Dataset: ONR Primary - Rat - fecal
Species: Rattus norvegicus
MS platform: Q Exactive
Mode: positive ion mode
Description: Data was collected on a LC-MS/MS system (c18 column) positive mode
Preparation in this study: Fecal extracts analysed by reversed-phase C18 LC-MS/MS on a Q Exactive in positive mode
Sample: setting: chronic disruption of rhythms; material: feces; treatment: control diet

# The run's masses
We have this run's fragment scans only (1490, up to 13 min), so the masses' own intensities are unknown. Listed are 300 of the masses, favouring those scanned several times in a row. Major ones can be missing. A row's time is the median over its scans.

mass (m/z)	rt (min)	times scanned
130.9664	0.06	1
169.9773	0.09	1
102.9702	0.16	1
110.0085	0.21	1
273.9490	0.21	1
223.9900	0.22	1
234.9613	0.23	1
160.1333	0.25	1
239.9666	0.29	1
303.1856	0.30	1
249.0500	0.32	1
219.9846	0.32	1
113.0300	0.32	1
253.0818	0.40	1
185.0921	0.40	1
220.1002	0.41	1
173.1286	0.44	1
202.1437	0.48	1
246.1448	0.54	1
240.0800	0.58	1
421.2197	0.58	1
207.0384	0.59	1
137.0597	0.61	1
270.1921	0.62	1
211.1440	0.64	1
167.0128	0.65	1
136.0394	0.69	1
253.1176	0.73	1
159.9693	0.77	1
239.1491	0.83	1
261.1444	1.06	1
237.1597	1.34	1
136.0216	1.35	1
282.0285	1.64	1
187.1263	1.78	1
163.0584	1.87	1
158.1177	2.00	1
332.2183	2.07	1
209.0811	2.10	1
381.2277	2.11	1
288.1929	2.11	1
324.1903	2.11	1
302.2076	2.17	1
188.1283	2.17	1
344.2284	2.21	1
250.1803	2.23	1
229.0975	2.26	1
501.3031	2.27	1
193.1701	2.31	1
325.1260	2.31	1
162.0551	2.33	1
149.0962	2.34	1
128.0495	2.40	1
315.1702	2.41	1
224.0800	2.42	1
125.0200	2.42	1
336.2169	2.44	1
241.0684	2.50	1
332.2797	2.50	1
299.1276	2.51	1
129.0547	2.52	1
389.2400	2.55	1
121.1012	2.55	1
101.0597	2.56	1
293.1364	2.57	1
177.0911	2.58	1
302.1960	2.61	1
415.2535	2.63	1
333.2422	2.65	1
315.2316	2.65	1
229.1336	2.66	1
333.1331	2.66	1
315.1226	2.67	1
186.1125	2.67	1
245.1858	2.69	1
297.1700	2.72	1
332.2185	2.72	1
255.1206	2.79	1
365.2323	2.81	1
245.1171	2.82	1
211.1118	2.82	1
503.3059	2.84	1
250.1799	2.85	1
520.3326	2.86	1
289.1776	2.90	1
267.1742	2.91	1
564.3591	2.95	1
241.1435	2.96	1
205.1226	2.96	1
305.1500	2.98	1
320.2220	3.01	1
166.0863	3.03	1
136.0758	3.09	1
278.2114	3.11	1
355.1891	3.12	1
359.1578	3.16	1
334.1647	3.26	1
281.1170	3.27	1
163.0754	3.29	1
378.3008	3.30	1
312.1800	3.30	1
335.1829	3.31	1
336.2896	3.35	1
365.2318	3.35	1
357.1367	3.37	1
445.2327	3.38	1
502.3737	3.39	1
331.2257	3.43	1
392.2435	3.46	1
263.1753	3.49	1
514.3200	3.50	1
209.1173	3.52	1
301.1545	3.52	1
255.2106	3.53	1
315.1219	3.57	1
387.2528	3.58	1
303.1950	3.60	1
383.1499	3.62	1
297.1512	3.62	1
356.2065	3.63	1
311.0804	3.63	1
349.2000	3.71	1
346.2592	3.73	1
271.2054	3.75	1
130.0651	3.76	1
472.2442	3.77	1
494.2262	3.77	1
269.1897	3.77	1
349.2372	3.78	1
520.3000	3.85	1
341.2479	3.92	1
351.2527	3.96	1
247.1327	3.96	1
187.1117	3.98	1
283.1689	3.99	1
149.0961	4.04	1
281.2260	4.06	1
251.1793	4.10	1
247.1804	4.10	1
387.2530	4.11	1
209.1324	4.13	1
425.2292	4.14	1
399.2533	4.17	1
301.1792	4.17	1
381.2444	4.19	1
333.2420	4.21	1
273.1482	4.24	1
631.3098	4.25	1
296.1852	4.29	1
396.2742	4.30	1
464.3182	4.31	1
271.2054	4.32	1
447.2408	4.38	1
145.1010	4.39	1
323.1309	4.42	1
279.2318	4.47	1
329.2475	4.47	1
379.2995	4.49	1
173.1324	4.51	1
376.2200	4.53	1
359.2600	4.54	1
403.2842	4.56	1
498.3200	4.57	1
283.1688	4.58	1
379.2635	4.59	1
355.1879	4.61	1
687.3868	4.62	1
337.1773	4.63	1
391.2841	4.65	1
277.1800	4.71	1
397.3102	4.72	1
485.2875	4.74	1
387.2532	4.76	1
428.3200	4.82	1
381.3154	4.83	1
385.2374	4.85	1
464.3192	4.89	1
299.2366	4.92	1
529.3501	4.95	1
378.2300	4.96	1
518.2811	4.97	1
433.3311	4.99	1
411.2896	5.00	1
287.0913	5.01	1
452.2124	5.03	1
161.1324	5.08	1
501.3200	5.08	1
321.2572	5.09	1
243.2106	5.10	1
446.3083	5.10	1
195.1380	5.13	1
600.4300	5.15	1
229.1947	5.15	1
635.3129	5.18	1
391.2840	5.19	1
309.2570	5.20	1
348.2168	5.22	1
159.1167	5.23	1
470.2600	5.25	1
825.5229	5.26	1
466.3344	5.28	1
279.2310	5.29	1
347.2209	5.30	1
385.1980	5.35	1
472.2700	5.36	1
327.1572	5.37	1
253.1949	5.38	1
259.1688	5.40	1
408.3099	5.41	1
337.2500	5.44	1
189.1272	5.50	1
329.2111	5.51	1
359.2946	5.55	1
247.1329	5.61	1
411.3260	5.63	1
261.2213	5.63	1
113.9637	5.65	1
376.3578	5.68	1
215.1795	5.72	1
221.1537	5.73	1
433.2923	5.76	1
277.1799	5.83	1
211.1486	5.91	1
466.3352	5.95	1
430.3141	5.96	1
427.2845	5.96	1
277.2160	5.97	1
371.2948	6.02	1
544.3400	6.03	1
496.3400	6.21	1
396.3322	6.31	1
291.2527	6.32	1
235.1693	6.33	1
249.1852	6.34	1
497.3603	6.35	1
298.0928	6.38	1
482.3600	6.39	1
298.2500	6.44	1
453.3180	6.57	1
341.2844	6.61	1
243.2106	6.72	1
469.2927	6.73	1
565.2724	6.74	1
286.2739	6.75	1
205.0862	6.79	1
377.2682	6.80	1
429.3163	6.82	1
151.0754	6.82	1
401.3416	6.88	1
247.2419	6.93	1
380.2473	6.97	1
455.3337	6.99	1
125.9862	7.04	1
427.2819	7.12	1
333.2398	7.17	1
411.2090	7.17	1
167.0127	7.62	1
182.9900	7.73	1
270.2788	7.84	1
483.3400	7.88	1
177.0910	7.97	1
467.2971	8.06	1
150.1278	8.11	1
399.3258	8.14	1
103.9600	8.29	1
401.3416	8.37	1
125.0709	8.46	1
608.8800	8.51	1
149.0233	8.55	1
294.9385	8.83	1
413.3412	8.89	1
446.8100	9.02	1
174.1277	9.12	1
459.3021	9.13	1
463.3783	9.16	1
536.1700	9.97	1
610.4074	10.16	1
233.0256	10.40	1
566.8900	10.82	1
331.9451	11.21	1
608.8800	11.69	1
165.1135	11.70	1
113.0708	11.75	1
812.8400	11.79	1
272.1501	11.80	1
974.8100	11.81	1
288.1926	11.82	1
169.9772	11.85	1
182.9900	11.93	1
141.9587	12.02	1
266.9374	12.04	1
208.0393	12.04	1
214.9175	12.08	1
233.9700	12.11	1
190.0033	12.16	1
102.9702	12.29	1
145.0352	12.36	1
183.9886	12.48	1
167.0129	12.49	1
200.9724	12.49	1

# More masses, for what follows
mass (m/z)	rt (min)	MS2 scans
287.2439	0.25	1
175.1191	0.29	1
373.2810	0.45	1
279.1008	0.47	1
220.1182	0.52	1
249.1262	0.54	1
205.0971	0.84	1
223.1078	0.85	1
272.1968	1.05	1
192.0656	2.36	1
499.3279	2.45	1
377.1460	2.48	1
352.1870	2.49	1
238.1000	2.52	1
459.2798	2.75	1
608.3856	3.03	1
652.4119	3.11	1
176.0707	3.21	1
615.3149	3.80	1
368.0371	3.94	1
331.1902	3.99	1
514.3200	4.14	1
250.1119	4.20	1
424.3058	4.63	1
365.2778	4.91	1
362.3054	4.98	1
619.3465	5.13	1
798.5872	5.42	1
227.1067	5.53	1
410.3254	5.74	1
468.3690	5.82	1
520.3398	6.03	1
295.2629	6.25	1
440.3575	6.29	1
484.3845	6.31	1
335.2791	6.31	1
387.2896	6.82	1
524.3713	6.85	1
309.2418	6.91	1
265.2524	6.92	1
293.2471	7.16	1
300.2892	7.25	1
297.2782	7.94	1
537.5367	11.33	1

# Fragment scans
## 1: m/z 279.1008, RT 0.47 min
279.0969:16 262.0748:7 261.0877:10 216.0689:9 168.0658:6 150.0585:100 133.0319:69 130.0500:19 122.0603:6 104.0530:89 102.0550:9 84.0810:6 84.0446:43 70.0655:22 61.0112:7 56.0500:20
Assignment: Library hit: gamma-Glutamylmethionine; C10H18N2O5S; [M+H]+; CSCCC(N=C(O)CCC(N)C(=O)O)C(=O)O.
Peak assignments: 56.0500 C3H6N+ | 61.0112 C2H5S+ | 84.0446 C4H6NO+ | 102.0550 C4H8NO2+ (*CCC(N)C(=O)O) | 104.0530 C4H10NS+ | 122.0603 C7H8NO+ | 130.0500 C5H8NO3+ | 133.0319 C5H9O2S+ (*C(CCSC)C(=O)O) | 150.0585 C5H12NO2S+ | 168.0658 C8H10NO3+ | 216.0689 C9H14NO3S+ (loss of CH5NO2) | 262.0748 C10H16NO5S+ (loss of NH3)

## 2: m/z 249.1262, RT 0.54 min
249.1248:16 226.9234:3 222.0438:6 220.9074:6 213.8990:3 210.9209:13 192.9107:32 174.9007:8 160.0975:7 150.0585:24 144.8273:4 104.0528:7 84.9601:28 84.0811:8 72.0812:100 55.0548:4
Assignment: Tentatively CSCCC(NC(=O)C(N)C(C)C)C(=O)O or a related isomer (C10H20N2O3S, [M+H]+).
Peak assignments: 72.0812 C4H10N+ | 84.0811 C5H10N+ | 104.0528 C4H10NS+ | 150.0585 C5H12NO2S+ (loss of C5H9NO) | 160.0975 C7H14NO3+ (loss of C3H7NS) | 249.1248 C10H21N2O3S+ (precursor)
Chance of each structure for C10H20N2O3S [M+H]+: CSCCC(NC(=O)C(N)C(C)C)C(=O)O (49%) | other (51%)

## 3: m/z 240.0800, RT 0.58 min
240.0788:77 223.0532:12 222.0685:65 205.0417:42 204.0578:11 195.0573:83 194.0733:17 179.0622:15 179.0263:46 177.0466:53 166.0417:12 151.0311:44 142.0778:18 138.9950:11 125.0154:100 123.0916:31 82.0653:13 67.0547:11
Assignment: [M+H]+ of C12H14ClNO2, probably Hydroxynorketamine, NC1(c2ccccc2Cl)CCCC(O)C1=O. Class: Benzene and substituted derivatives.
Peak assignments: 67.0547 C5H7+ | 82.0653 C5H8N+ | 125.0154 C7H6Cl+ chlorobenzyl | 138.9950 C7H4ClO+ | 142.0778 C11H10+• | 151.0311 C9H8Cl+ (loss of C3H7NO2) | 166.0417 C9H9ClN+ (loss of C3H6O2) | 177.0466 C11H10Cl+ (loss of CH5NO2) | 179.0263 C10H8ClO+ (loss of C2H7NO) | 179.0622 C11H12Cl+ (loss of CH3NO2) | 194.0733 C11H13ClN+ (loss of CH2O2) | 195.0573 C11H12ClO+ (loss of CH3NO) | 204.0578 C12H11ClN+ (loss of 2 H2O) | 205.0417 C12H10ClO+ (loss of H2O + NH3) | 222.0685 C12H13ClNO+ (loss of H2O) | 223.0532 C12H12ClO2+ (loss of NH3) | 240.0788 C12H15ClNO2+ (precursor)
Chance of each structure for C12H14ClNO2 [M+H]+: Hydroxynorketamine, NC1(c2ccccc2Cl)CCCC(O)C1=O (71%) | 2-amino-2-(2-chlorophenyl)-5-hydroxycyclohexan-1-one, NC1(c2ccccc2Cl)CCC(O)CC1=O (5%) | other (24%)

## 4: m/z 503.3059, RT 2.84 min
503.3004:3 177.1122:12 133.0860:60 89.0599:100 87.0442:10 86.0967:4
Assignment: [M+H]+, C22H46O12, OCCOCCOCCOCCOCCOCCOCCOCCOCCOCCOCCO, undecaethylene glycol [level 2]. Compound class: Organooxygen compounds.
Peak assignments: 87.0442 C4H7O2+ | 89.0599 C4H9O2+ (*CCOCCO) | 133.0860 C6H13O3+ (*CCOCCOCCO) | 177.1122 C8H17O4+ (*CCOCCOCCOCCO)

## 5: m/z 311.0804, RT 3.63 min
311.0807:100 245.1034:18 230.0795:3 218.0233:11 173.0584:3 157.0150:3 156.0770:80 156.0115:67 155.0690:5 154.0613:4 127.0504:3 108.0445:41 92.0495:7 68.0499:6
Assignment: Putatively Sulfadimethoxine (C12H14N4O4S, [M+H]+): COc1cc(NS(=O)(=O)c2ccc(N)cc2)nc(OC)n1 The spectrum does not separate it from Sulfadoxine (COc1ncnc(NS(=O)(=O)c2ccc(N)cc2)c1OC).
Peak assignments: 92.0495 C6H6N+ | 108.0445 C6H6NO+ | 127.0504 C5H7N2O2+ | 154.0613 C6H8N3O2+ | 156.0115 C6H6NO2S+ | 156.0770 C6H10N3O2+ | 218.0233 C6H8N3O4S+ (loss of C6H7N) | 245.1034 C12H13N4O2+ (loss of H2O2S) | 311.0807 C12H15N4O4S+ (precursor)

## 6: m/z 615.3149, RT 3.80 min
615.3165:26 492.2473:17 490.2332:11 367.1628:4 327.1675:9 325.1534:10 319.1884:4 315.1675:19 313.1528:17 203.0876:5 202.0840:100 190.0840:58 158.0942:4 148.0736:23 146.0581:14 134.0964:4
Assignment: [M+Na]+ of C33H44N4O6; best candidate, uncertain: Urobilinogen, CCC1=C(C)C(Cc2[nH]c(Cc3[nH]c(CC4NC(=O)C(C)=C4CC)c(C)c3CCC(=O)O)c(CCC(=O)O)c2C)NC1=O. Class: Tetrapyrroles and derivatives.
Peak assignments: 134.0964 C9H12N+ | 146.0581 C7H9NNaO+ | 148.0736 C7H11NNaO+ | 158.0942 C9H13NNa+ | 190.0840 C9H13NNaO2+ | 202.0840 C10H13NNaO2+ | 313.1528 C16H22N2NaO3+ | 325.1534 C17H22N2NaO3+ | 492.2473 C26H35N3NaO5+ | 615.3165 C33H44N4NaO6+ (precursor)
Chance of each structure for C33H44N4O6 [M+Na]+: Urobilinogen, CCC1=C(C)C(Cc2[nH]c(Cc3[nH]c(CC4NC(=O)C(C)=C4CC)c(C)c3CCC(=O)O)c(CCC(=O)O)c2C)NC1=O (68%) | CCC1=C(C)C(Cc2[nH]c(Cc3[nH]c(CC4NC(=O)C(CC)=C4C)c(C)c3CCC(=O)O)c(CCC(=O)O)c2C)NC1=O (8%) | other (24%)

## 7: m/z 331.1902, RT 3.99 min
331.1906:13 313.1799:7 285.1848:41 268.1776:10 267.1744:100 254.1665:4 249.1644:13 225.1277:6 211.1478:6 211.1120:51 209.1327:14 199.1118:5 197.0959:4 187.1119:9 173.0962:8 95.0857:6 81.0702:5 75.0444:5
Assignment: Tentatively 15-Hydroxy-7-oxodehydroabietic acid, CC(C)(O)c1ccc2c(c1)C(=O)CC1C(C)(C(=O)O)CCCC21C or a related isomer (C20H26O4, [M+H]+). Class: Prenol lipids.
Peak assignments: 75.0444 C3H7O2+ | 81.0702 C6H9+ | 95.0857 C7H11+ | 173.0962 C12H13O+ | 187.1119 C13H15O+ | 197.0959 C14H13O+ | 199.1118 C14H15O+ | 209.1327 C16H17+ | 211.1120 C15H15O+ | 211.1478 C16H19+ | 225.1277 C16H17O+ | 249.1644 C19H21+ | 267.1744 C19H23O+ (loss of CH2O2 + H2O) | 285.1848 C19H25O2+ (loss of CH2O2) | 313.1799 C20H25O3+ (loss of H2O) | 331.1906 C20H27O4+ (precursor)
Chance of each structure for C20H26O4 [M+H]+: 15-Hydroxy-7-oxodehydroabietic acid, CC(C)(O)c1ccc2c(c1)C(=O)CC1C(C)(C(=O)O)CCCC21C (25%) | C=C(CO)c1ccc2c(c1)C(O)CC1C(C)(C(=O)O)CCCC21C (12%) | other (63%)

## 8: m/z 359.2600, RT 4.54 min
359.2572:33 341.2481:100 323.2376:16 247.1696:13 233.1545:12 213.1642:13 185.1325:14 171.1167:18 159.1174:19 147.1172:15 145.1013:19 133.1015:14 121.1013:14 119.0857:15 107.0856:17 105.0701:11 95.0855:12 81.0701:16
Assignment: [M+H-2H2O]+ of C23H38O5, probably Norcholic acid, CC(CC(=O)O)C1CCC2C3C(O)CC4CC(O)CCC4(C)C3CC(O)C12C. Class: Steroids and steroid derivatives.
Peak assignments: 81.0701 C6H9+ | 95.0855 C7H11+ | 105.0701 C8H9+ | 107.0856 C8H11+ | 119.0857 C9H11+ | 121.1013 C9H13+ | 133.1015 C10H13+ | 145.1013 C11H13+ | 147.1172 C11H15+ | 159.1174 C12H15+ | 171.1167 C13H15+ | 185.1325 C14H17+ | 213.1642 C16H21+ | 233.1545 C15H21O2+ | 247.1696 C16H23O2+ | 323.2376 C23H31O+ (loss of 2 H2O) | 341.2481 C23H33O2+ (loss of H2O) | 359.2572 C23H35O3+ (precursor)
Chance of each structure for C23H38O5 [M+H-2H2O]+: Norcholic acid, CC(CC(=O)O)C1CCC2C3C(O)CC4CC(O)CCC4(C)C3CC(O)C12C (76%) | Noravicholic acid, CC(CC(=O)O)C1C(O)CC2C3C(O)CC4CC(O)CCC4(C)C3CCC21C (5%) | other (19%)

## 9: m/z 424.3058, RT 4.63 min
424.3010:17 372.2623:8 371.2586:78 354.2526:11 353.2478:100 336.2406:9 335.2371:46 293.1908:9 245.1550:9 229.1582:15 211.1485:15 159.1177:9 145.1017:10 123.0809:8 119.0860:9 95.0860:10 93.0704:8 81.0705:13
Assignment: [M+NH4]+ of C24H38O5; probably 3-Dehydrocholic acid, CC(CCC(=O)O)C1CCC2C3C(O)CC4CC(=O)CCC4(C)C3CC(O)C12C or a near isomer. Class: Steroids and steroid derivatives.
Peak assignments: 81.0705 C6H9+ | 93.0704 C7H9+ | 95.0860 C7H11+ | 119.0860 C9H11+ | 123.0809 C8H11O+ | 145.1017 C11H13+ | 159.1177 C12H15+ | 211.1485 C16H19+ | 229.1582 C16H21O+ | 293.1908 C21H25O+ | 335.2371 C24H31O+ | 353.2478 C24H33O2+ | 371.2586 C24H35O3+ (loss of 2 H2O + NH3)
Chance of each structure for C24H38O5 [M+NH4]+: 3-Dehydrocholic acid, CC(CCC(=O)O)C1CCC2C3C(O)CC4CC(=O)CCC4(C)C3CC(O)C12C (38%) | other (62%)

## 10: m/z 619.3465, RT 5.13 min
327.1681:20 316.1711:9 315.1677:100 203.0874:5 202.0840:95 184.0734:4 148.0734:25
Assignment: [M+Na]+ of C33H48N4O6, probably Stercobilinogen, CCC1C(=O)NC(Cc2[nH]c(Cc3[nH]c(CC4NC(=O)C(C)C4CC)c(C)c3CCC(=O)O)c(CCC(=O)O)c2C)C1C.
Peak assignments: 148.0734 C7H11NNaO+ | 202.0840 C10H13NNaO2+
Chance of each structure for C33H48N4O6 [M+Na]+: Stercobilinogen, CCC1C(=O)NC(Cc2[nH]c(Cc3[nH]c(CC4NC(=O)C(C)C4CC)c(C)c3CCC(=O)O)c(CCC(=O)O)c2C)C1C (77%) | other (23%)

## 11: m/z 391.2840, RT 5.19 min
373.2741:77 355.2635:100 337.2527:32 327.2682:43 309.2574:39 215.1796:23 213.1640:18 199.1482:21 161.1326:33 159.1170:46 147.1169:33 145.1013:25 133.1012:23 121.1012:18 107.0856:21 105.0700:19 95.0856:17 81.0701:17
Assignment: Neutral formula C24H38O4 ([M+H]+); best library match 12-Ketolithocholic acid, SMILES CC(CCC(=O)O)C1CCC2C3CCC4CC(O)CCC4(C)C3CC(=O)C12C.
Peak assignments: 95.0856 C7H11+ | 105.0700 C8H9+ | 107.0856 C8H11+ | 121.1012 C9H13+ | 133.1012 C10H13+ | 145.1013 C11H13+ | 147.1169 C11H15+ | 159.1170 C12H15+ | 161.1326 C12H17+ | 199.1482 C15H19+ | 213.1640 C16H21+ | 215.1796 C16H23+ | 309.2574 C23H33+ | 327.2682 C23H35O+ (loss of CH2O2 + H2O) | 337.2527 C24H33O+ (loss of 3 H2O) | 355.2635 C24H35O2+ (loss of 2 H2O) | 373.2741 C24H37O3+ (loss of H2O)

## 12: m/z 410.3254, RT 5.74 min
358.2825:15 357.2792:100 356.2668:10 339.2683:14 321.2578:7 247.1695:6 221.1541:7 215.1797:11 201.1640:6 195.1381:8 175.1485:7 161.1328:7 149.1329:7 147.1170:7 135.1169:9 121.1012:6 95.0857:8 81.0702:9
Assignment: [M+NH4]+ of C24H40O4: ChenoDeoxyCholic acid, CC(CCC(=O)O)C1CCC2C3C(O)CC4CC(O)CCC4(C)C3CCC12C, or an isomer much like it. Class: Steroids and steroid derivatives.
Peak assignments: 81.0702 C6H9+ | 95.0857 C7H11+ | 121.1012 C9H13+ | 135.1169 C10H15+ | 147.1170 C11H15+ | 149.1329 C11H17+ | 161.1328 C12H17+ | 175.1485 C13H19+ | 195.1381 C12H19O2+ | 201.1640 C15H21+ | 215.1797 C16H23+ | 221.1541 C14H21O2+ | 321.2578 C24H33+ | 339.2683 C24H35O+ | 357.2792 C24H37O2+ (loss of 2 H2O + NH3)

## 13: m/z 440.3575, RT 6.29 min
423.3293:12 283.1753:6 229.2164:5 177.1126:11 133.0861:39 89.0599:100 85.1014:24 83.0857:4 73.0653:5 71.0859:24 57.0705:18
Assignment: Tentatively CCCCCCCCCCOCCOCCOCCOCCOCCOCCO or a related isomer (C22H46O7, [M+NH4]+).
Peak assignments: 57.0705 C4H9+ | 71.0859 C5H11+ | 73.0653 C4H9O+ | 85.1014 C6H13+ | 89.0599 C4H9O2+ | 133.0861 C6H13O3+ | 177.1126 C8H17O4+ | 229.2164 C14H29O2+ | 283.1753 C12H27O7+

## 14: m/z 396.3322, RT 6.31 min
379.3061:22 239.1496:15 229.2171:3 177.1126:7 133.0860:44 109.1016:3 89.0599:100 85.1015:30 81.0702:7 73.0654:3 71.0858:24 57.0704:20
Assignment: Tentatively 2-[2-[2-[2-(2-decoxyethoxy)ethoxy]ethoxy]ethoxy]ethanol, CCCCCCCCCCOCCOCCOCCOCCOCCO or a related isomer (C20H42O6, [M+NH4]+). Class: Organooxygen compounds.
Peak assignments: 57.0704 C4H9+ | 71.0858 C5H11+ | 81.0702 C6H9+ | 85.1015 C6H13+ | 89.0599 C4H9O2+ | 133.0860 C6H13O3+ | 177.1126 C8H17O4+ | 239.1496 C10H23O6+ | 379.3061 C20H43O6+ (loss of NH3)

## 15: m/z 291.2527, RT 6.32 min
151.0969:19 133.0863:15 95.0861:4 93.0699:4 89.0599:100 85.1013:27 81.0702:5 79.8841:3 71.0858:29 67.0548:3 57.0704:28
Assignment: [M+H]+ of C16H34O4; probably 2-[2-(2-decoxyethoxy)ethoxy]ethanol, CCCCCCCCCCOCCOCCOCCO or a near isomer. Class: Organooxygen compounds.
Peak assignments: 57.0704 C4H9+ | 71.0858 C5H11+ | 81.0702 C6H9+ | 85.1013 C6H13+ | 93.0699 C7H9+ | 151.0969 C6H15O4+

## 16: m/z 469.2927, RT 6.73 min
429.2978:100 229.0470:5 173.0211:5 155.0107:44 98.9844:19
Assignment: A weak lead: LPG O-16:1, C22H45O8P, [M+H]+.
Peak assignments: 98.9844 H4O4P+ | 155.0107 C3H8O5P+ | 173.0211 C3H10O6P+ | 229.0470 C6H14O7P+

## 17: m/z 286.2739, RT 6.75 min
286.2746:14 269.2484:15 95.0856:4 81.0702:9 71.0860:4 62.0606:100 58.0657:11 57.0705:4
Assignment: Pentadecanoyl Ethanolamide, C17H35NO2, [M+H]+, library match (level 2). SMILES CCCCCCCCCCCCCCC(=O)NCCO Shorthand NAE 15:0. The spectrum does not place double bonds or branches. Class: Organonitrogen compounds.
Peak assignments: 57.0705 C4H9+ | 62.0606 C2H8NO+ | 71.0860 C5H11+ | 81.0702 C6H9+ | 95.0856 C7H11+ | 269.2484 C17H33O2+ (loss of NH3) | 286.2746 C17H36NO2+ (precursor)

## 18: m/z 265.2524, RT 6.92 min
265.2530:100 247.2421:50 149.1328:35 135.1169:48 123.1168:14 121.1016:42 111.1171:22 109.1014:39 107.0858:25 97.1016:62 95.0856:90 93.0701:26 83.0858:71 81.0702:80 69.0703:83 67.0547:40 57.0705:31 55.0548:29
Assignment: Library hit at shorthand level: FA 18:1 | C18H34O2 | [M+H-H2O]+.
Peak assignments: 55.0548 C4H7+ | 57.0705 C4H9+ | 67.0547 C5H7+ | 69.0703 C5H9+ | 81.0702 C6H9+ | 83.0858 C6H11+ | 93.0701 C7H9+ | 95.0856 C7H11+ | 97.1016 C7H13+ | 107.0858 C8H11+ | 109.1014 C8H13+ | 111.1171 C8H15+ | 121.1016 C9H13+ | 123.1168 C9H15+ | 135.1169 C10H15+ | 149.1328 C11H17+ | 247.2421 C18H31+ (loss of H2O) | 265.2530 C18H33O+ (precursor)

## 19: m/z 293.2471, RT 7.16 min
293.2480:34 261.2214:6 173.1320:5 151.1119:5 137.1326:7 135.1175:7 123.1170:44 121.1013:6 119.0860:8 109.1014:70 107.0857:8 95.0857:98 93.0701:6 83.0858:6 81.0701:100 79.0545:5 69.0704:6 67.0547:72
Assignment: Likely the lipid FA 18:3 methyl ester (C19H32O2, [M+H]+).
Peak assignments: 67.0547 C5H7+ | 69.0704 C5H9+ | 79.0545 C6H7+ | 81.0701 C6H9+ | 83.0858 C6H11+ | 93.0701 C7H9+ | 95.0857 C7H11+ | 107.0857 C8H11+ | 109.1014 C8H13+ | 119.0860 C9H11+ | 121.1013 C9H13+ | 123.1170 C9H15+ | 135.1175 C10H15+ | 137.1326 C10H17+ | 151.1119 C10H15O+ | 261.2214 C18H29O+ (loss of CH4O) | 293.2480 C19H33O2+ (precursor)

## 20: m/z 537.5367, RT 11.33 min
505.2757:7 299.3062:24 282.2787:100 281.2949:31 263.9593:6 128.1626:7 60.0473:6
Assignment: [M+H]+ of C34H68N2O2; probably N-[2-(hexadecanoylamino)ethyl]hexadecanamide, CCCCCCCCCCCCCCCC(=O)NCCNC(=O)CCCCCCCCCCCCCCC or a near isomer. Class: Fatty Acyls.
Peak assignments: 281.2949 C18H37N2+ | 282.2787 C18H36NO+ | 299.3062 C18H39N2O+

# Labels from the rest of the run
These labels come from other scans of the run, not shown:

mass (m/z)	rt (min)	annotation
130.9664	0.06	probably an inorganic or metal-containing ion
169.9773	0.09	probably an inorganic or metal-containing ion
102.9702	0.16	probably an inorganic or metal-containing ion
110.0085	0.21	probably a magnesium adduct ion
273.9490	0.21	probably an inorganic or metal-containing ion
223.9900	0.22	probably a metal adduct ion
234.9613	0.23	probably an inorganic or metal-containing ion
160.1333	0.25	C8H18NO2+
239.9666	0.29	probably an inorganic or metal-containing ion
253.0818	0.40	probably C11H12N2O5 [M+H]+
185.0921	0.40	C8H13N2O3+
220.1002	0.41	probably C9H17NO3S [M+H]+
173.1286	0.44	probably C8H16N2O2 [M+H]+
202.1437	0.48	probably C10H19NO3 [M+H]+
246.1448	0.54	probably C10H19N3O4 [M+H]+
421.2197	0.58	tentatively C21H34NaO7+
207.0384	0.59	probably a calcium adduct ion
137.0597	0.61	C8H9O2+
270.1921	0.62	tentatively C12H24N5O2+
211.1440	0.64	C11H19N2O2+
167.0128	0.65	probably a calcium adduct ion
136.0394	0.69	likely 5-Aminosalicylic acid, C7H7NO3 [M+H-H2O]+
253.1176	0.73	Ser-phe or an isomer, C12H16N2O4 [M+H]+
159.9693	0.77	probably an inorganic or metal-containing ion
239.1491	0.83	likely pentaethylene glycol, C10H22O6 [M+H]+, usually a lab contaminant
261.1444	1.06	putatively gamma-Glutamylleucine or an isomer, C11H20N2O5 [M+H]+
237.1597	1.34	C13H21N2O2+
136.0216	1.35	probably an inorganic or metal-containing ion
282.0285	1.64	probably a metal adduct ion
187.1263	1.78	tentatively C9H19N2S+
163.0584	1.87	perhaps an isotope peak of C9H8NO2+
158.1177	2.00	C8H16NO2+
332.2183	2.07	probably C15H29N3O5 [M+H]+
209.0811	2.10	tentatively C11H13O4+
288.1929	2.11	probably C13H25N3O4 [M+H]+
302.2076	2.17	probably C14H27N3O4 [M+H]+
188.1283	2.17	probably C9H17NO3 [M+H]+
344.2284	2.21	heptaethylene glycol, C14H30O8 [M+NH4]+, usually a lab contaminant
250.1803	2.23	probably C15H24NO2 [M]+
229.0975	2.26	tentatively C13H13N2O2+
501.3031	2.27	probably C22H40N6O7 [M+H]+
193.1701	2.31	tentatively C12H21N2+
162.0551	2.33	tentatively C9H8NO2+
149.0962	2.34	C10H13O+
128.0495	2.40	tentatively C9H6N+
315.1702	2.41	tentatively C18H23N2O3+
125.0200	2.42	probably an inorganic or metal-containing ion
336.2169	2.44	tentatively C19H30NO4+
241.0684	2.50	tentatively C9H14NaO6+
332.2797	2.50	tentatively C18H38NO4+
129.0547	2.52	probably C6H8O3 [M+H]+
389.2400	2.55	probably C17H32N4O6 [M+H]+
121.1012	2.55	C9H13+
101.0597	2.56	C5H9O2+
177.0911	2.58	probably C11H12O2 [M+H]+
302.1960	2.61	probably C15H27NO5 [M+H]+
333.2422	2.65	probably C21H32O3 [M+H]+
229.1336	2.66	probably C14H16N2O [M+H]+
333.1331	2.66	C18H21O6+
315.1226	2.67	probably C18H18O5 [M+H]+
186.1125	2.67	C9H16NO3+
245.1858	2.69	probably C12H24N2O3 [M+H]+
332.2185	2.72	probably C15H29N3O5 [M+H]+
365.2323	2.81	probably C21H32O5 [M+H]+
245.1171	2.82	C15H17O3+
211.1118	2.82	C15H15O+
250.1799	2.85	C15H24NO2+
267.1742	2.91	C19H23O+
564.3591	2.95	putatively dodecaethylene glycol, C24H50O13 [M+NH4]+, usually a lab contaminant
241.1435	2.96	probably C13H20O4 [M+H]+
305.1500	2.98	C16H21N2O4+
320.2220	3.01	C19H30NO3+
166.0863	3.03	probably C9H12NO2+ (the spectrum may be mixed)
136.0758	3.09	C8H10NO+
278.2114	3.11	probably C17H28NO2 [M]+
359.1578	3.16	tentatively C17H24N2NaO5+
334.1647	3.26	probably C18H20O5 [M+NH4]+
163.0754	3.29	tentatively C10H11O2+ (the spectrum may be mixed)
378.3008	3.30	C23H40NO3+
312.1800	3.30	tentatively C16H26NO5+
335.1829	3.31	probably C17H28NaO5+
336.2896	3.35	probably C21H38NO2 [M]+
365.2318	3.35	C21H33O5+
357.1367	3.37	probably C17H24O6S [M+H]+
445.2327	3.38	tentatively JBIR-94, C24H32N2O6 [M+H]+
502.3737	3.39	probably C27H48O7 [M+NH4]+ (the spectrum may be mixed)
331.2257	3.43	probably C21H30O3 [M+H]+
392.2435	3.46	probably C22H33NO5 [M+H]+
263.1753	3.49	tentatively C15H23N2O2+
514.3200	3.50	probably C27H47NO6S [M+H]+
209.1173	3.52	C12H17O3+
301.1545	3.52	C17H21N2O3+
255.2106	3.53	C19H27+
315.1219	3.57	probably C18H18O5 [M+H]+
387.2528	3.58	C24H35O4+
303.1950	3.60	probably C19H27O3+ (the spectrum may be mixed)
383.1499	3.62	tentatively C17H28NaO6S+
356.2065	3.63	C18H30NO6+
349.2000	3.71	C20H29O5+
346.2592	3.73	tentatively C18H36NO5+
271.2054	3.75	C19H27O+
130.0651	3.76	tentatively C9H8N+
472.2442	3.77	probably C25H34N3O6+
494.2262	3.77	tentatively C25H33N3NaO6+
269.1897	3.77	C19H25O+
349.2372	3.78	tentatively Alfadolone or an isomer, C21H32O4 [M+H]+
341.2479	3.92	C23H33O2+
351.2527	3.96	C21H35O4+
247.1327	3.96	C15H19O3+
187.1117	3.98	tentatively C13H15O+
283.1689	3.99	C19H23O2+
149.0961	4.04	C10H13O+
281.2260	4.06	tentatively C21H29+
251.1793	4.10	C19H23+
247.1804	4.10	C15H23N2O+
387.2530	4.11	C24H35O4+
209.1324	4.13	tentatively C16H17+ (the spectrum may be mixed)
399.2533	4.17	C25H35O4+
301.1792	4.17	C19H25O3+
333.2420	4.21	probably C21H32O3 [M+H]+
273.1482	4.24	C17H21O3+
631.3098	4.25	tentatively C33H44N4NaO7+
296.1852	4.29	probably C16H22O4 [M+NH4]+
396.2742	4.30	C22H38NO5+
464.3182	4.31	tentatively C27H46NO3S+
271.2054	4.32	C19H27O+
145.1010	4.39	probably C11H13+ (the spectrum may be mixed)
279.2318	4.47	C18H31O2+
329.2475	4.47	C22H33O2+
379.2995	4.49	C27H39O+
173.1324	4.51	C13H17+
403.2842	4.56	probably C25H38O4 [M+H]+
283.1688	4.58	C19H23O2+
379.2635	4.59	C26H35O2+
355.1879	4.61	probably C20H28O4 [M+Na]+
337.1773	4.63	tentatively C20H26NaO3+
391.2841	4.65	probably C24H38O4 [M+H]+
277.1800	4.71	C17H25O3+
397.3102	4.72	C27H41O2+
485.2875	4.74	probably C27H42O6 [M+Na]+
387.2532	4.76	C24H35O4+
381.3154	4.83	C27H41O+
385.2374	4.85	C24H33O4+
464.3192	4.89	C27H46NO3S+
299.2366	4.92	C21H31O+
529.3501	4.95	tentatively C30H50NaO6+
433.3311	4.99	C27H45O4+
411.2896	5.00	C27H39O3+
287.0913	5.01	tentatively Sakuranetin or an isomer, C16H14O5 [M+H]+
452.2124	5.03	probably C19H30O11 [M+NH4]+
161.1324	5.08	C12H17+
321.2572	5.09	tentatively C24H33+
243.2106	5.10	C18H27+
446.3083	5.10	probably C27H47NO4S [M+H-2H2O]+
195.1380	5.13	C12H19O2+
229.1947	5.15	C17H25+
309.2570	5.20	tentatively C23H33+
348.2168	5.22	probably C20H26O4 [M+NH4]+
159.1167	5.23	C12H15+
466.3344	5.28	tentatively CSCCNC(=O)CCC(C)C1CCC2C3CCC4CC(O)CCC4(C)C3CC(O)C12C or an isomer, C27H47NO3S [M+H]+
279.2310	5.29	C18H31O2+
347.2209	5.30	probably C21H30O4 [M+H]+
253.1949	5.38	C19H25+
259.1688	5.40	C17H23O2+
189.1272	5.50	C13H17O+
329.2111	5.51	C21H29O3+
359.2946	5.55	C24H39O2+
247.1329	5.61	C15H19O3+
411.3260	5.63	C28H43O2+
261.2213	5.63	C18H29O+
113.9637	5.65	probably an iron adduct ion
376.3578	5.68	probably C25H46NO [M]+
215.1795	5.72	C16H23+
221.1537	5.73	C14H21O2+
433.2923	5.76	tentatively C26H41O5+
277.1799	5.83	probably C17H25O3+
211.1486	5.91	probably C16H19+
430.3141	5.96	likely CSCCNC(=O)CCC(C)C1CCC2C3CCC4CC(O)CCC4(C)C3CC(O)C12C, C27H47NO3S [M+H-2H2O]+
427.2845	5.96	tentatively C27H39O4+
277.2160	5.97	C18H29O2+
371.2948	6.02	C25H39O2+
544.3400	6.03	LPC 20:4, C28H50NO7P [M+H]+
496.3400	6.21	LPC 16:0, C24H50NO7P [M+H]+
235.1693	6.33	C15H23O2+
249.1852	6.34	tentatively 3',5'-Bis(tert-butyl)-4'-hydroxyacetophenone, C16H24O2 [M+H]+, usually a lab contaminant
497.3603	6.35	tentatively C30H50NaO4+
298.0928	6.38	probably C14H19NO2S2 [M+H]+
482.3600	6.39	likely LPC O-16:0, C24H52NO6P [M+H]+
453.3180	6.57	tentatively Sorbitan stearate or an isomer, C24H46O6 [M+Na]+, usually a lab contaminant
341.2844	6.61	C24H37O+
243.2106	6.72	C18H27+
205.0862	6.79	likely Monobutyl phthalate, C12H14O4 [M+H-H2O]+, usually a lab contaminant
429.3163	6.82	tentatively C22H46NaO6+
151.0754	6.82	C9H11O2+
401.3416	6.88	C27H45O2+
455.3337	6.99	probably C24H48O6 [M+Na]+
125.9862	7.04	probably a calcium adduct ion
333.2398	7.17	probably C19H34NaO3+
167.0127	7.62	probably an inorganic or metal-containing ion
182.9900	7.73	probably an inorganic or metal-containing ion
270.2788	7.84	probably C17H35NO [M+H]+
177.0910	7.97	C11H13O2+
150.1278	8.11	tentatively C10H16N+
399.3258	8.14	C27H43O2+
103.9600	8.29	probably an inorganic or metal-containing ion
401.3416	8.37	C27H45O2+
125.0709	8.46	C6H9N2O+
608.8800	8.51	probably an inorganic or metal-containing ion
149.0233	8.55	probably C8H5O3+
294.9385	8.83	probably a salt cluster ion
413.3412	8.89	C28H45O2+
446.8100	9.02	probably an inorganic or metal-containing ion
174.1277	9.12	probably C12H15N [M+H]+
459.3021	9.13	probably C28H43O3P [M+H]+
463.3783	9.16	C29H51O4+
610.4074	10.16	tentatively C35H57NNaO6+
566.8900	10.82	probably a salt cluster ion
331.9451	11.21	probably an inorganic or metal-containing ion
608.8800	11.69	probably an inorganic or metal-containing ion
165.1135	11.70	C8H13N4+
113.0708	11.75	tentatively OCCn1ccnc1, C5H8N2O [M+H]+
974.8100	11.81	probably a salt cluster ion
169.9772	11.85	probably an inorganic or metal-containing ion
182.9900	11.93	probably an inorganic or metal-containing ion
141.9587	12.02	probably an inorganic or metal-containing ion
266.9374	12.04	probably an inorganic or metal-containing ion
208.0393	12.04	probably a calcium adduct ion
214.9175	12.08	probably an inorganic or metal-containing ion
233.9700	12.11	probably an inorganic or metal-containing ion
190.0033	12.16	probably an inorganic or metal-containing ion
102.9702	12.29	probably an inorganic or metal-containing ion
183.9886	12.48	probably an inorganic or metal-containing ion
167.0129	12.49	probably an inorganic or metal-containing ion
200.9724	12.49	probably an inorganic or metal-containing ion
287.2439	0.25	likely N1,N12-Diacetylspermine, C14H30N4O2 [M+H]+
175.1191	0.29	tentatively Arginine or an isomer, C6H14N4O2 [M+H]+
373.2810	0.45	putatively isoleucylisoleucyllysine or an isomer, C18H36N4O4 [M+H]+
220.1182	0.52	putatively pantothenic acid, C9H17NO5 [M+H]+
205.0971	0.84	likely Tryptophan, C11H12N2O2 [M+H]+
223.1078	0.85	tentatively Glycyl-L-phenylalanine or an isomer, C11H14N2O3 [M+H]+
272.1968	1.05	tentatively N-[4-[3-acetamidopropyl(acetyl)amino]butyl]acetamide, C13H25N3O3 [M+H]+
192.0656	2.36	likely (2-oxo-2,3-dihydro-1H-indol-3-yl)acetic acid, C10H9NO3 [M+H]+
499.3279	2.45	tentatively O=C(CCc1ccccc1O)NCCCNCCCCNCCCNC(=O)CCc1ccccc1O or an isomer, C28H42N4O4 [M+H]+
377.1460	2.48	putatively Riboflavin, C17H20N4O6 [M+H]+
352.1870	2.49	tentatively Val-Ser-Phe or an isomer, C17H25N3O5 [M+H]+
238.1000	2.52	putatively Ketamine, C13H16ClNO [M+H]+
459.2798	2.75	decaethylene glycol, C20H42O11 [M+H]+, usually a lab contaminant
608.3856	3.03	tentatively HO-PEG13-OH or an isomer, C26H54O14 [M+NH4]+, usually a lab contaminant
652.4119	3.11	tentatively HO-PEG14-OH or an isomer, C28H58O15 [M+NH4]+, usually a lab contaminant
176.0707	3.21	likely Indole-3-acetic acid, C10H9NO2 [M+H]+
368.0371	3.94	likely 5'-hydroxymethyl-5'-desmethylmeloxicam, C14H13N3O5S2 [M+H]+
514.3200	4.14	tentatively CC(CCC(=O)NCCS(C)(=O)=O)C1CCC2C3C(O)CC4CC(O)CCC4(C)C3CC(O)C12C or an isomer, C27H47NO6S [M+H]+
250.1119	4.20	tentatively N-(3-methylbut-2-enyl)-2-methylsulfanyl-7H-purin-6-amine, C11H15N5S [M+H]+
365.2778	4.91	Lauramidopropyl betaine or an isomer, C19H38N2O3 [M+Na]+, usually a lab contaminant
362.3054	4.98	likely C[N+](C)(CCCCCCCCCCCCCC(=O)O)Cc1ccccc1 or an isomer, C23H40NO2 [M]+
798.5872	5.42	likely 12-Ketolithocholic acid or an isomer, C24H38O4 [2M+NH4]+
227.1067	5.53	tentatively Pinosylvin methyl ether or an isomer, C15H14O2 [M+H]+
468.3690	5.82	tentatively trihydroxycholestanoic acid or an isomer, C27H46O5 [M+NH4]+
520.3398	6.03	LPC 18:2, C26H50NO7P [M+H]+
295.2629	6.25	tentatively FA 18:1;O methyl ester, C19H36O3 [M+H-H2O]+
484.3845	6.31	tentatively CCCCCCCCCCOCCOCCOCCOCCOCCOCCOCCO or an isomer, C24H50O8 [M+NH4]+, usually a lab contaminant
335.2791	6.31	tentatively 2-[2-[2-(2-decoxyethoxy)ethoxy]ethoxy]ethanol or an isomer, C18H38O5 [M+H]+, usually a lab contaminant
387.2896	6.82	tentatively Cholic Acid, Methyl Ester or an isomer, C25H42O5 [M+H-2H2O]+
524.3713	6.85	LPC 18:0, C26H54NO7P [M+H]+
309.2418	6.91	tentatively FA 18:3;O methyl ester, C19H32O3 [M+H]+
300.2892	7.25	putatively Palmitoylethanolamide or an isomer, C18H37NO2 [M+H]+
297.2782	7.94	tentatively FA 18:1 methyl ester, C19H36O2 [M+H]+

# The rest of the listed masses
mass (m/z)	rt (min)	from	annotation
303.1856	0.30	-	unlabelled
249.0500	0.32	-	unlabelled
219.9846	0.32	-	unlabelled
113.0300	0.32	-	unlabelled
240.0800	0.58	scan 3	likely Hydroxynorketamine, C12H14ClNO2 [M+H]+
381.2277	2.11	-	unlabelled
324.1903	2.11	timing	probably [M+Na]+ of the molecule that gives 302.2076 (C14H27N3O4)
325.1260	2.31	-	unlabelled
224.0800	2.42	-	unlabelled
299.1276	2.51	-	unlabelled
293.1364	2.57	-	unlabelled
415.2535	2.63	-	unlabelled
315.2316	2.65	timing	probably [M+H-H2O]+ of the molecule that gives 333.2422 (C21H32O3)
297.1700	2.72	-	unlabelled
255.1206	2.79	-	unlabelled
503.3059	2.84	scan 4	putatively undecaethylene glycol, C22H46O12 [M+H]+, usually a lab contaminant
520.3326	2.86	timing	probably [M+NH4]+ of the molecule that gives 503.3059 (putatively undecaethylene glycol), usually a lab contaminant
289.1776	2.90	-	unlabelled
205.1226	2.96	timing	probably [M+H-2H2O]+ of the molecule that gives 241.1435 (C13H20O4)
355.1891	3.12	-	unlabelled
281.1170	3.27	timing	probably [M+H-2H2O]+ of the molecule that gives 334.1647 (C18H20O5)
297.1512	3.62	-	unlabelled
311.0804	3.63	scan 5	putatively Sulfadimethoxine or an isomer, C12H14N4O4S [M+H]+, often an added standard
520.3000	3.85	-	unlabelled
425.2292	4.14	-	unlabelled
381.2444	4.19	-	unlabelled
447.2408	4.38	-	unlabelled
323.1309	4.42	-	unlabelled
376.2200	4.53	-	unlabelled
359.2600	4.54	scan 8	likely Norcholic acid, C23H38O5 [M+H-2H2O]+
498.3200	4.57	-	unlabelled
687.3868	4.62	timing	probably [2M+Na]+ of the molecule that gives 355.1879 (C20H28O4)
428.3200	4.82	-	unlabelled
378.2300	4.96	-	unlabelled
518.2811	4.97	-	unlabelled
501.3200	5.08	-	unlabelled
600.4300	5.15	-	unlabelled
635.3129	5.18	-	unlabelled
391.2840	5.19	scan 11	putatively 12-Ketolithocholic acid, C24H38O4 [M+H]+
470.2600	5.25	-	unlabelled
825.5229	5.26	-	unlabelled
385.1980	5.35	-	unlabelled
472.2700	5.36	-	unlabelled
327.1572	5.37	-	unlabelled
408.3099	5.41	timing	probably [M+NH4]+ of the molecule that gives 798.5872 (likely 12-Ketolithocholic acid or an isomer)
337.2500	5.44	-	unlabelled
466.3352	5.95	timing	probably [M+H]+ of the molecule that gives 430.3141 (C27H47NO3S)
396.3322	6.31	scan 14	tentatively 2-[2-[2-[2-(2-decoxyethoxy)ethoxy]ethoxy]ethoxy]ethanol or an isomer, C20H42O6 [M+NH4]+, usually a lab contaminant
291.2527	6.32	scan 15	likely 2-[2-(2-decoxyethoxy)ethoxy]ethanol or an isomer, C16H34O4 [M+H]+, usually a lab contaminant
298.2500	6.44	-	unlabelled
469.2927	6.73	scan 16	tentatively LPG O-16:1, C22H45O8P [M+H]+
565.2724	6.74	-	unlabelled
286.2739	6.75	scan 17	putatively Pentadecanoyl Ethanolamide or an isomer, C17H35NO2 [M+H]+
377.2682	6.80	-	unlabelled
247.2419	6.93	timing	probably [M+H-2H2O]+ of the molecule that gives 265.2524 (putatively FA 18:1)
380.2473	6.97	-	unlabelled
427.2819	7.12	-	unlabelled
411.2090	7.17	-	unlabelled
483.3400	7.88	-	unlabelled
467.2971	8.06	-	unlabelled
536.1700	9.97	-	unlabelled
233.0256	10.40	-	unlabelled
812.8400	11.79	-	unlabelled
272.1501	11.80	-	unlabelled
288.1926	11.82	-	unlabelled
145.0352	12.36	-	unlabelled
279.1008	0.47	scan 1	putatively gamma-Glutamylmethionine, C10H18N2O5S [M+H]+
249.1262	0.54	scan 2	tentatively CSCCC(NC(=O)C(N)C(C)C)C(=O)O or an isomer, C10H20N2O3S [M+H]+
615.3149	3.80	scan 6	tentatively Urobilinogen, C33H44N4O6 [M+Na]+
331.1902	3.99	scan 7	tentatively 15-Hydroxy-7-oxodehydroabietic acid or an isomer, C20H26O4 [M+H]+
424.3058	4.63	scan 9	likely 3-Dehydrocholic acid or an isomer, C24H38O5 [M+NH4]+
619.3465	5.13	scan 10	likely Stercobilinogen, C33H48N4O6 [M+Na]+
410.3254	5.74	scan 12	ChenoDeoxyCholic acid or an isomer, C24H40O4 [M+NH4]+
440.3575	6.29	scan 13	tentatively CCCCCCCCCCOCCOCCOCCOCCOCCOCCO or an isomer, C22H46O7 [M+NH4]+, usually a lab contaminant
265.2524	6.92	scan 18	putatively FA 18:1, C18H34O2 [M+H-H2O]+
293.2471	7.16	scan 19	likely FA 18:3 methyl ester, C19H32O2 [M+H]+
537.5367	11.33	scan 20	likely N-[2-(hexadecanoylamino)ethyl]hexadecanamide or an isomer, C34H68N2O2 [M+H]+, usually a lab contaminant

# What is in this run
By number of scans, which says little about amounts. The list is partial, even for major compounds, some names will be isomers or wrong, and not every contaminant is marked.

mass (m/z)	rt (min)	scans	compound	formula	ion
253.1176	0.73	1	Ser-phe or an isomer	C12H16N2O4	[M+H]+
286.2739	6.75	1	putatively Pentadecanoyl Ethanolamide or an isomer	C17H35NO2	[M+H]+
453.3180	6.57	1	tentatively Sorbitan stearate or an isomer, usually a lab contaminant	C24H46O6	[M+Na]+
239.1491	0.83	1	likely pentaethylene glycol, usually a lab contaminant	C10H22O6	[M+H]+
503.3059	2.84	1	putatively undecaethylene glycol, usually a lab contaminant	C22H46O12	[M+H]+
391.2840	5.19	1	putatively 12-Ketolithocholic acid	C24H38O4	[M+H]+
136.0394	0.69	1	likely 5-Aminosalicylic acid	C7H7NO3	[M+H-H2O]+
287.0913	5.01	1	tentatively Sakuranetin or an isomer	C16H14O5	[M+H]+
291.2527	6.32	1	likely 2-[2-(2-decoxyethoxy)ethoxy]ethanol or an isomer, usually a lab contaminant	C16H34O4	[M+H]+
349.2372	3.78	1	tentatively Alfadolone or an isomer	C21H32O4	[M+H]+
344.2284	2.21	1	heptaethylene glycol, usually a lab contaminant	C14H30O8	[M+NH4]+
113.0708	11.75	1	tentatively OCCn1ccnc1	C5H8N2O	[M+H]+
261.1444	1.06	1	putatively gamma-Glutamylleucine or an isomer	C11H20N2O5	[M+H]+
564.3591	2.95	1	putatively dodecaethylene glycol, usually a lab contaminant	C24H50O13	[M+NH4]+
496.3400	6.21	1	LPC 16:0	C24H50NO7P	[M+H]+
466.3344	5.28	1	tentatively CSCCNC(=O)CCC(C)C1CCC2C3CCC4CC(O)CCC4(C)C3CC(O)C12C or an isomer	C27H47NO3S	[M+H]+
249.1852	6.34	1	tentatively 3',5'-Bis(tert-butyl)-4'-hydroxyacetophenone, usually a lab contaminant	C16H24O2	[M+H]+
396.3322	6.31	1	tentatively 2-[2-[2-[2-(2-decoxyethoxy)ethoxy]ethoxy]ethoxy]ethanol or an isomer, usually a lab contaminant	C20H42O6	[M+NH4]+
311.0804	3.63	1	putatively Sulfadimethoxine or an isomer, often an added standard	C12H14N4O4S	[M+H]+
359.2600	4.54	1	likely Norcholic acid	C23H38O5	[M+H-2H2O]+
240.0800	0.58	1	likely Hydroxynorketamine	C12H14ClNO2	[M+H]+
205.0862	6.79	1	likely Monobutyl phthalate, usually a lab contaminant	C12H14O4	[M+H-H2O]+
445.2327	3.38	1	tentatively JBIR-94	C24H32N2O6	[M+H]+
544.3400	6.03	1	LPC 20:4	C28H50NO7P	[M+H]+
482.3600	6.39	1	likely LPC O-16:0	C24H52NO6P	[M+H]+
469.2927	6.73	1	tentatively LPG O-16:1	C22H45O8P	[M+H]+
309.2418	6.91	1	tentatively FA 18:3;O methyl ester	C19H32O3	[M+H]+
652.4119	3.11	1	tentatively HO-PEG14-OH or an isomer, usually a lab contaminant	C28H58O15	[M+NH4]+
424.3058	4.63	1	likely 3-Dehydrocholic acid or an isomer	C24H38O5	[M+NH4]+
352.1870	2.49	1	tentatively Val-Ser-Phe or an isomer	C17H25N3O5	[M+H]+
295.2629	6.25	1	tentatively FA 18:1;O methyl ester	C19H36O3	[M+H-H2O]+
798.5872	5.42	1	likely 12-Ketolithocholic acid or an isomer	C24H38O4	[2M+NH4]+
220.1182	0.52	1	putatively pantothenic acid	C9H17NO5	[M+H]+
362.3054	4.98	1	likely C[N+](C)(CCCCCCCCCCCCCC(=O)O)Cc1ccccc1 or an isomer	C23H40NO2	[M]+
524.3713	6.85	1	LPC 18:0	C26H54NO7P	[M+H]+
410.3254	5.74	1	ChenoDeoxyCholic acid or an isomer	C24H40O4	[M+NH4]+
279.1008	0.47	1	putatively gamma-Glutamylmethionine	C10H18N2O5S	[M+H]+
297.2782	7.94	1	tentatively FA 18:1 methyl ester	C19H36O2	[M+H]+
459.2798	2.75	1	decaethylene glycol, usually a lab contaminant	C20H42O11	[M+H]+
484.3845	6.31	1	tentatively CCCCCCCCCCOCCOCCOCCOCCOCCOCCOCCO or an isomer, usually a lab contaminant	C24H50O8	[M+NH4]+
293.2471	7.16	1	likely FA 18:3 methyl ester	C19H32O2	[M+H]+
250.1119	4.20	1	tentatively N-(3-methylbut-2-enyl)-2-methylsulfanyl-7H-purin-6-amine	C11H15N5S	[M+H]+
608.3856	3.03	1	tentatively HO-PEG13-OH or an isomer, usually a lab contaminant	C26H54O14	[M+NH4]+
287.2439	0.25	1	likely N1,N12-Diacetylspermine	C14H30N4O2	[M+H]+
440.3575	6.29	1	tentatively CCCCCCCCCCOCCOCCOCCOCCOCCOCCO or an isomer, usually a lab contaminant	C22H46O7	[M+NH4]+
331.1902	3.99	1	tentatively 15-Hydroxy-7-oxodehydroabietic acid or an isomer	C20H26O4	[M+H]+
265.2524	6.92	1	putatively FA 18:1	C18H34O2	[M+H-H2O]+
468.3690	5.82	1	tentatively trihydroxycholestanoic acid or an isomer	C27H46O5	[M+NH4]+
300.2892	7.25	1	putatively Palmitoylethanolamide or an isomer	C18H37NO2	[M+H]+
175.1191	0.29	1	tentatively Arginine or an isomer	C6H14N4O2	[M+H]+
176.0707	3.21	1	likely Indole-3-acetic acid	C10H9NO2	[M+H]+
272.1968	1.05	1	tentatively N-[4-[3-acetamidopropyl(acetyl)amino]butyl]acetamide	C13H25N3O3	[M+H]+
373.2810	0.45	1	putatively isoleucylisoleucyllysine or an isomer	C18H36N4O4	[M+H]+
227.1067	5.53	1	tentatively Pinosylvin methyl ether or an isomer	C15H14O2	[M+H]+
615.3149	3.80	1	tentatively Urobilinogen	C33H44N4O6	[M+Na]+
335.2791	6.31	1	tentatively 2-[2-[2-(2-decoxyethoxy)ethoxy]ethoxy]ethanol or an isomer, usually a lab contaminant	C18H38O5	[M+H]+
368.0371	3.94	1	likely 5'-hydroxymethyl-5'-desmethylmeloxicam	C14H13N3O5S2	[M+H]+
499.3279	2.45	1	tentatively O=C(CCc1ccccc1O)NCCCNCCCCNCCCNC(=O)CCc1ccccc1O or an isomer	C28H42N4O4	[M+H]+
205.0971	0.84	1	likely Tryptophan	C11H12N2O2	[M+H]+
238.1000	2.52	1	putatively Ketamine	C13H16ClNO	[M+H]+
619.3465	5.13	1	likely Stercobilinogen	C33H48N4O6	[M+Na]+
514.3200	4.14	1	tentatively CC(CCC(=O)NCCS(C)(=O)=O)C1CCC2C3C(O)CC4CC(O)CCC4(C)C3CC(O)C12C or an isomer	C27H47NO6S	[M+H]+
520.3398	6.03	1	LPC 18:2	C26H50NO7P	[M+H]+
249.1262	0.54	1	tentatively CSCCC(NC(=O)C(N)C(C)C)C(=O)O or an isomer	C10H20N2O3S	[M+H]+
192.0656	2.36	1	likely (2-oxo-2,3-dihydro-1H-indol-3-yl)acetic acid	C10H9NO3	[M+H]+
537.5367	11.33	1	likely N-[2-(hexadecanoylamino)ethyl]hexadecanamide or an isomer, usually a lab contaminant	C34H68N2O2	[M+H]+
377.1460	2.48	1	putatively Riboflavin	C17H20N4O6	[M+H]+
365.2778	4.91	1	Lauramidopropyl betaine or an isomer, usually a lab contaminant	C19H38N2O3	[M+Na]+
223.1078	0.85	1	tentatively Glycyl-L-phenylalanine or an isomer	C11H14N2O3	[M+H]+
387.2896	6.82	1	tentatively Cholic Acid, Methyl Ester or an isomer	C25H42O5	[M+H-2H2O]+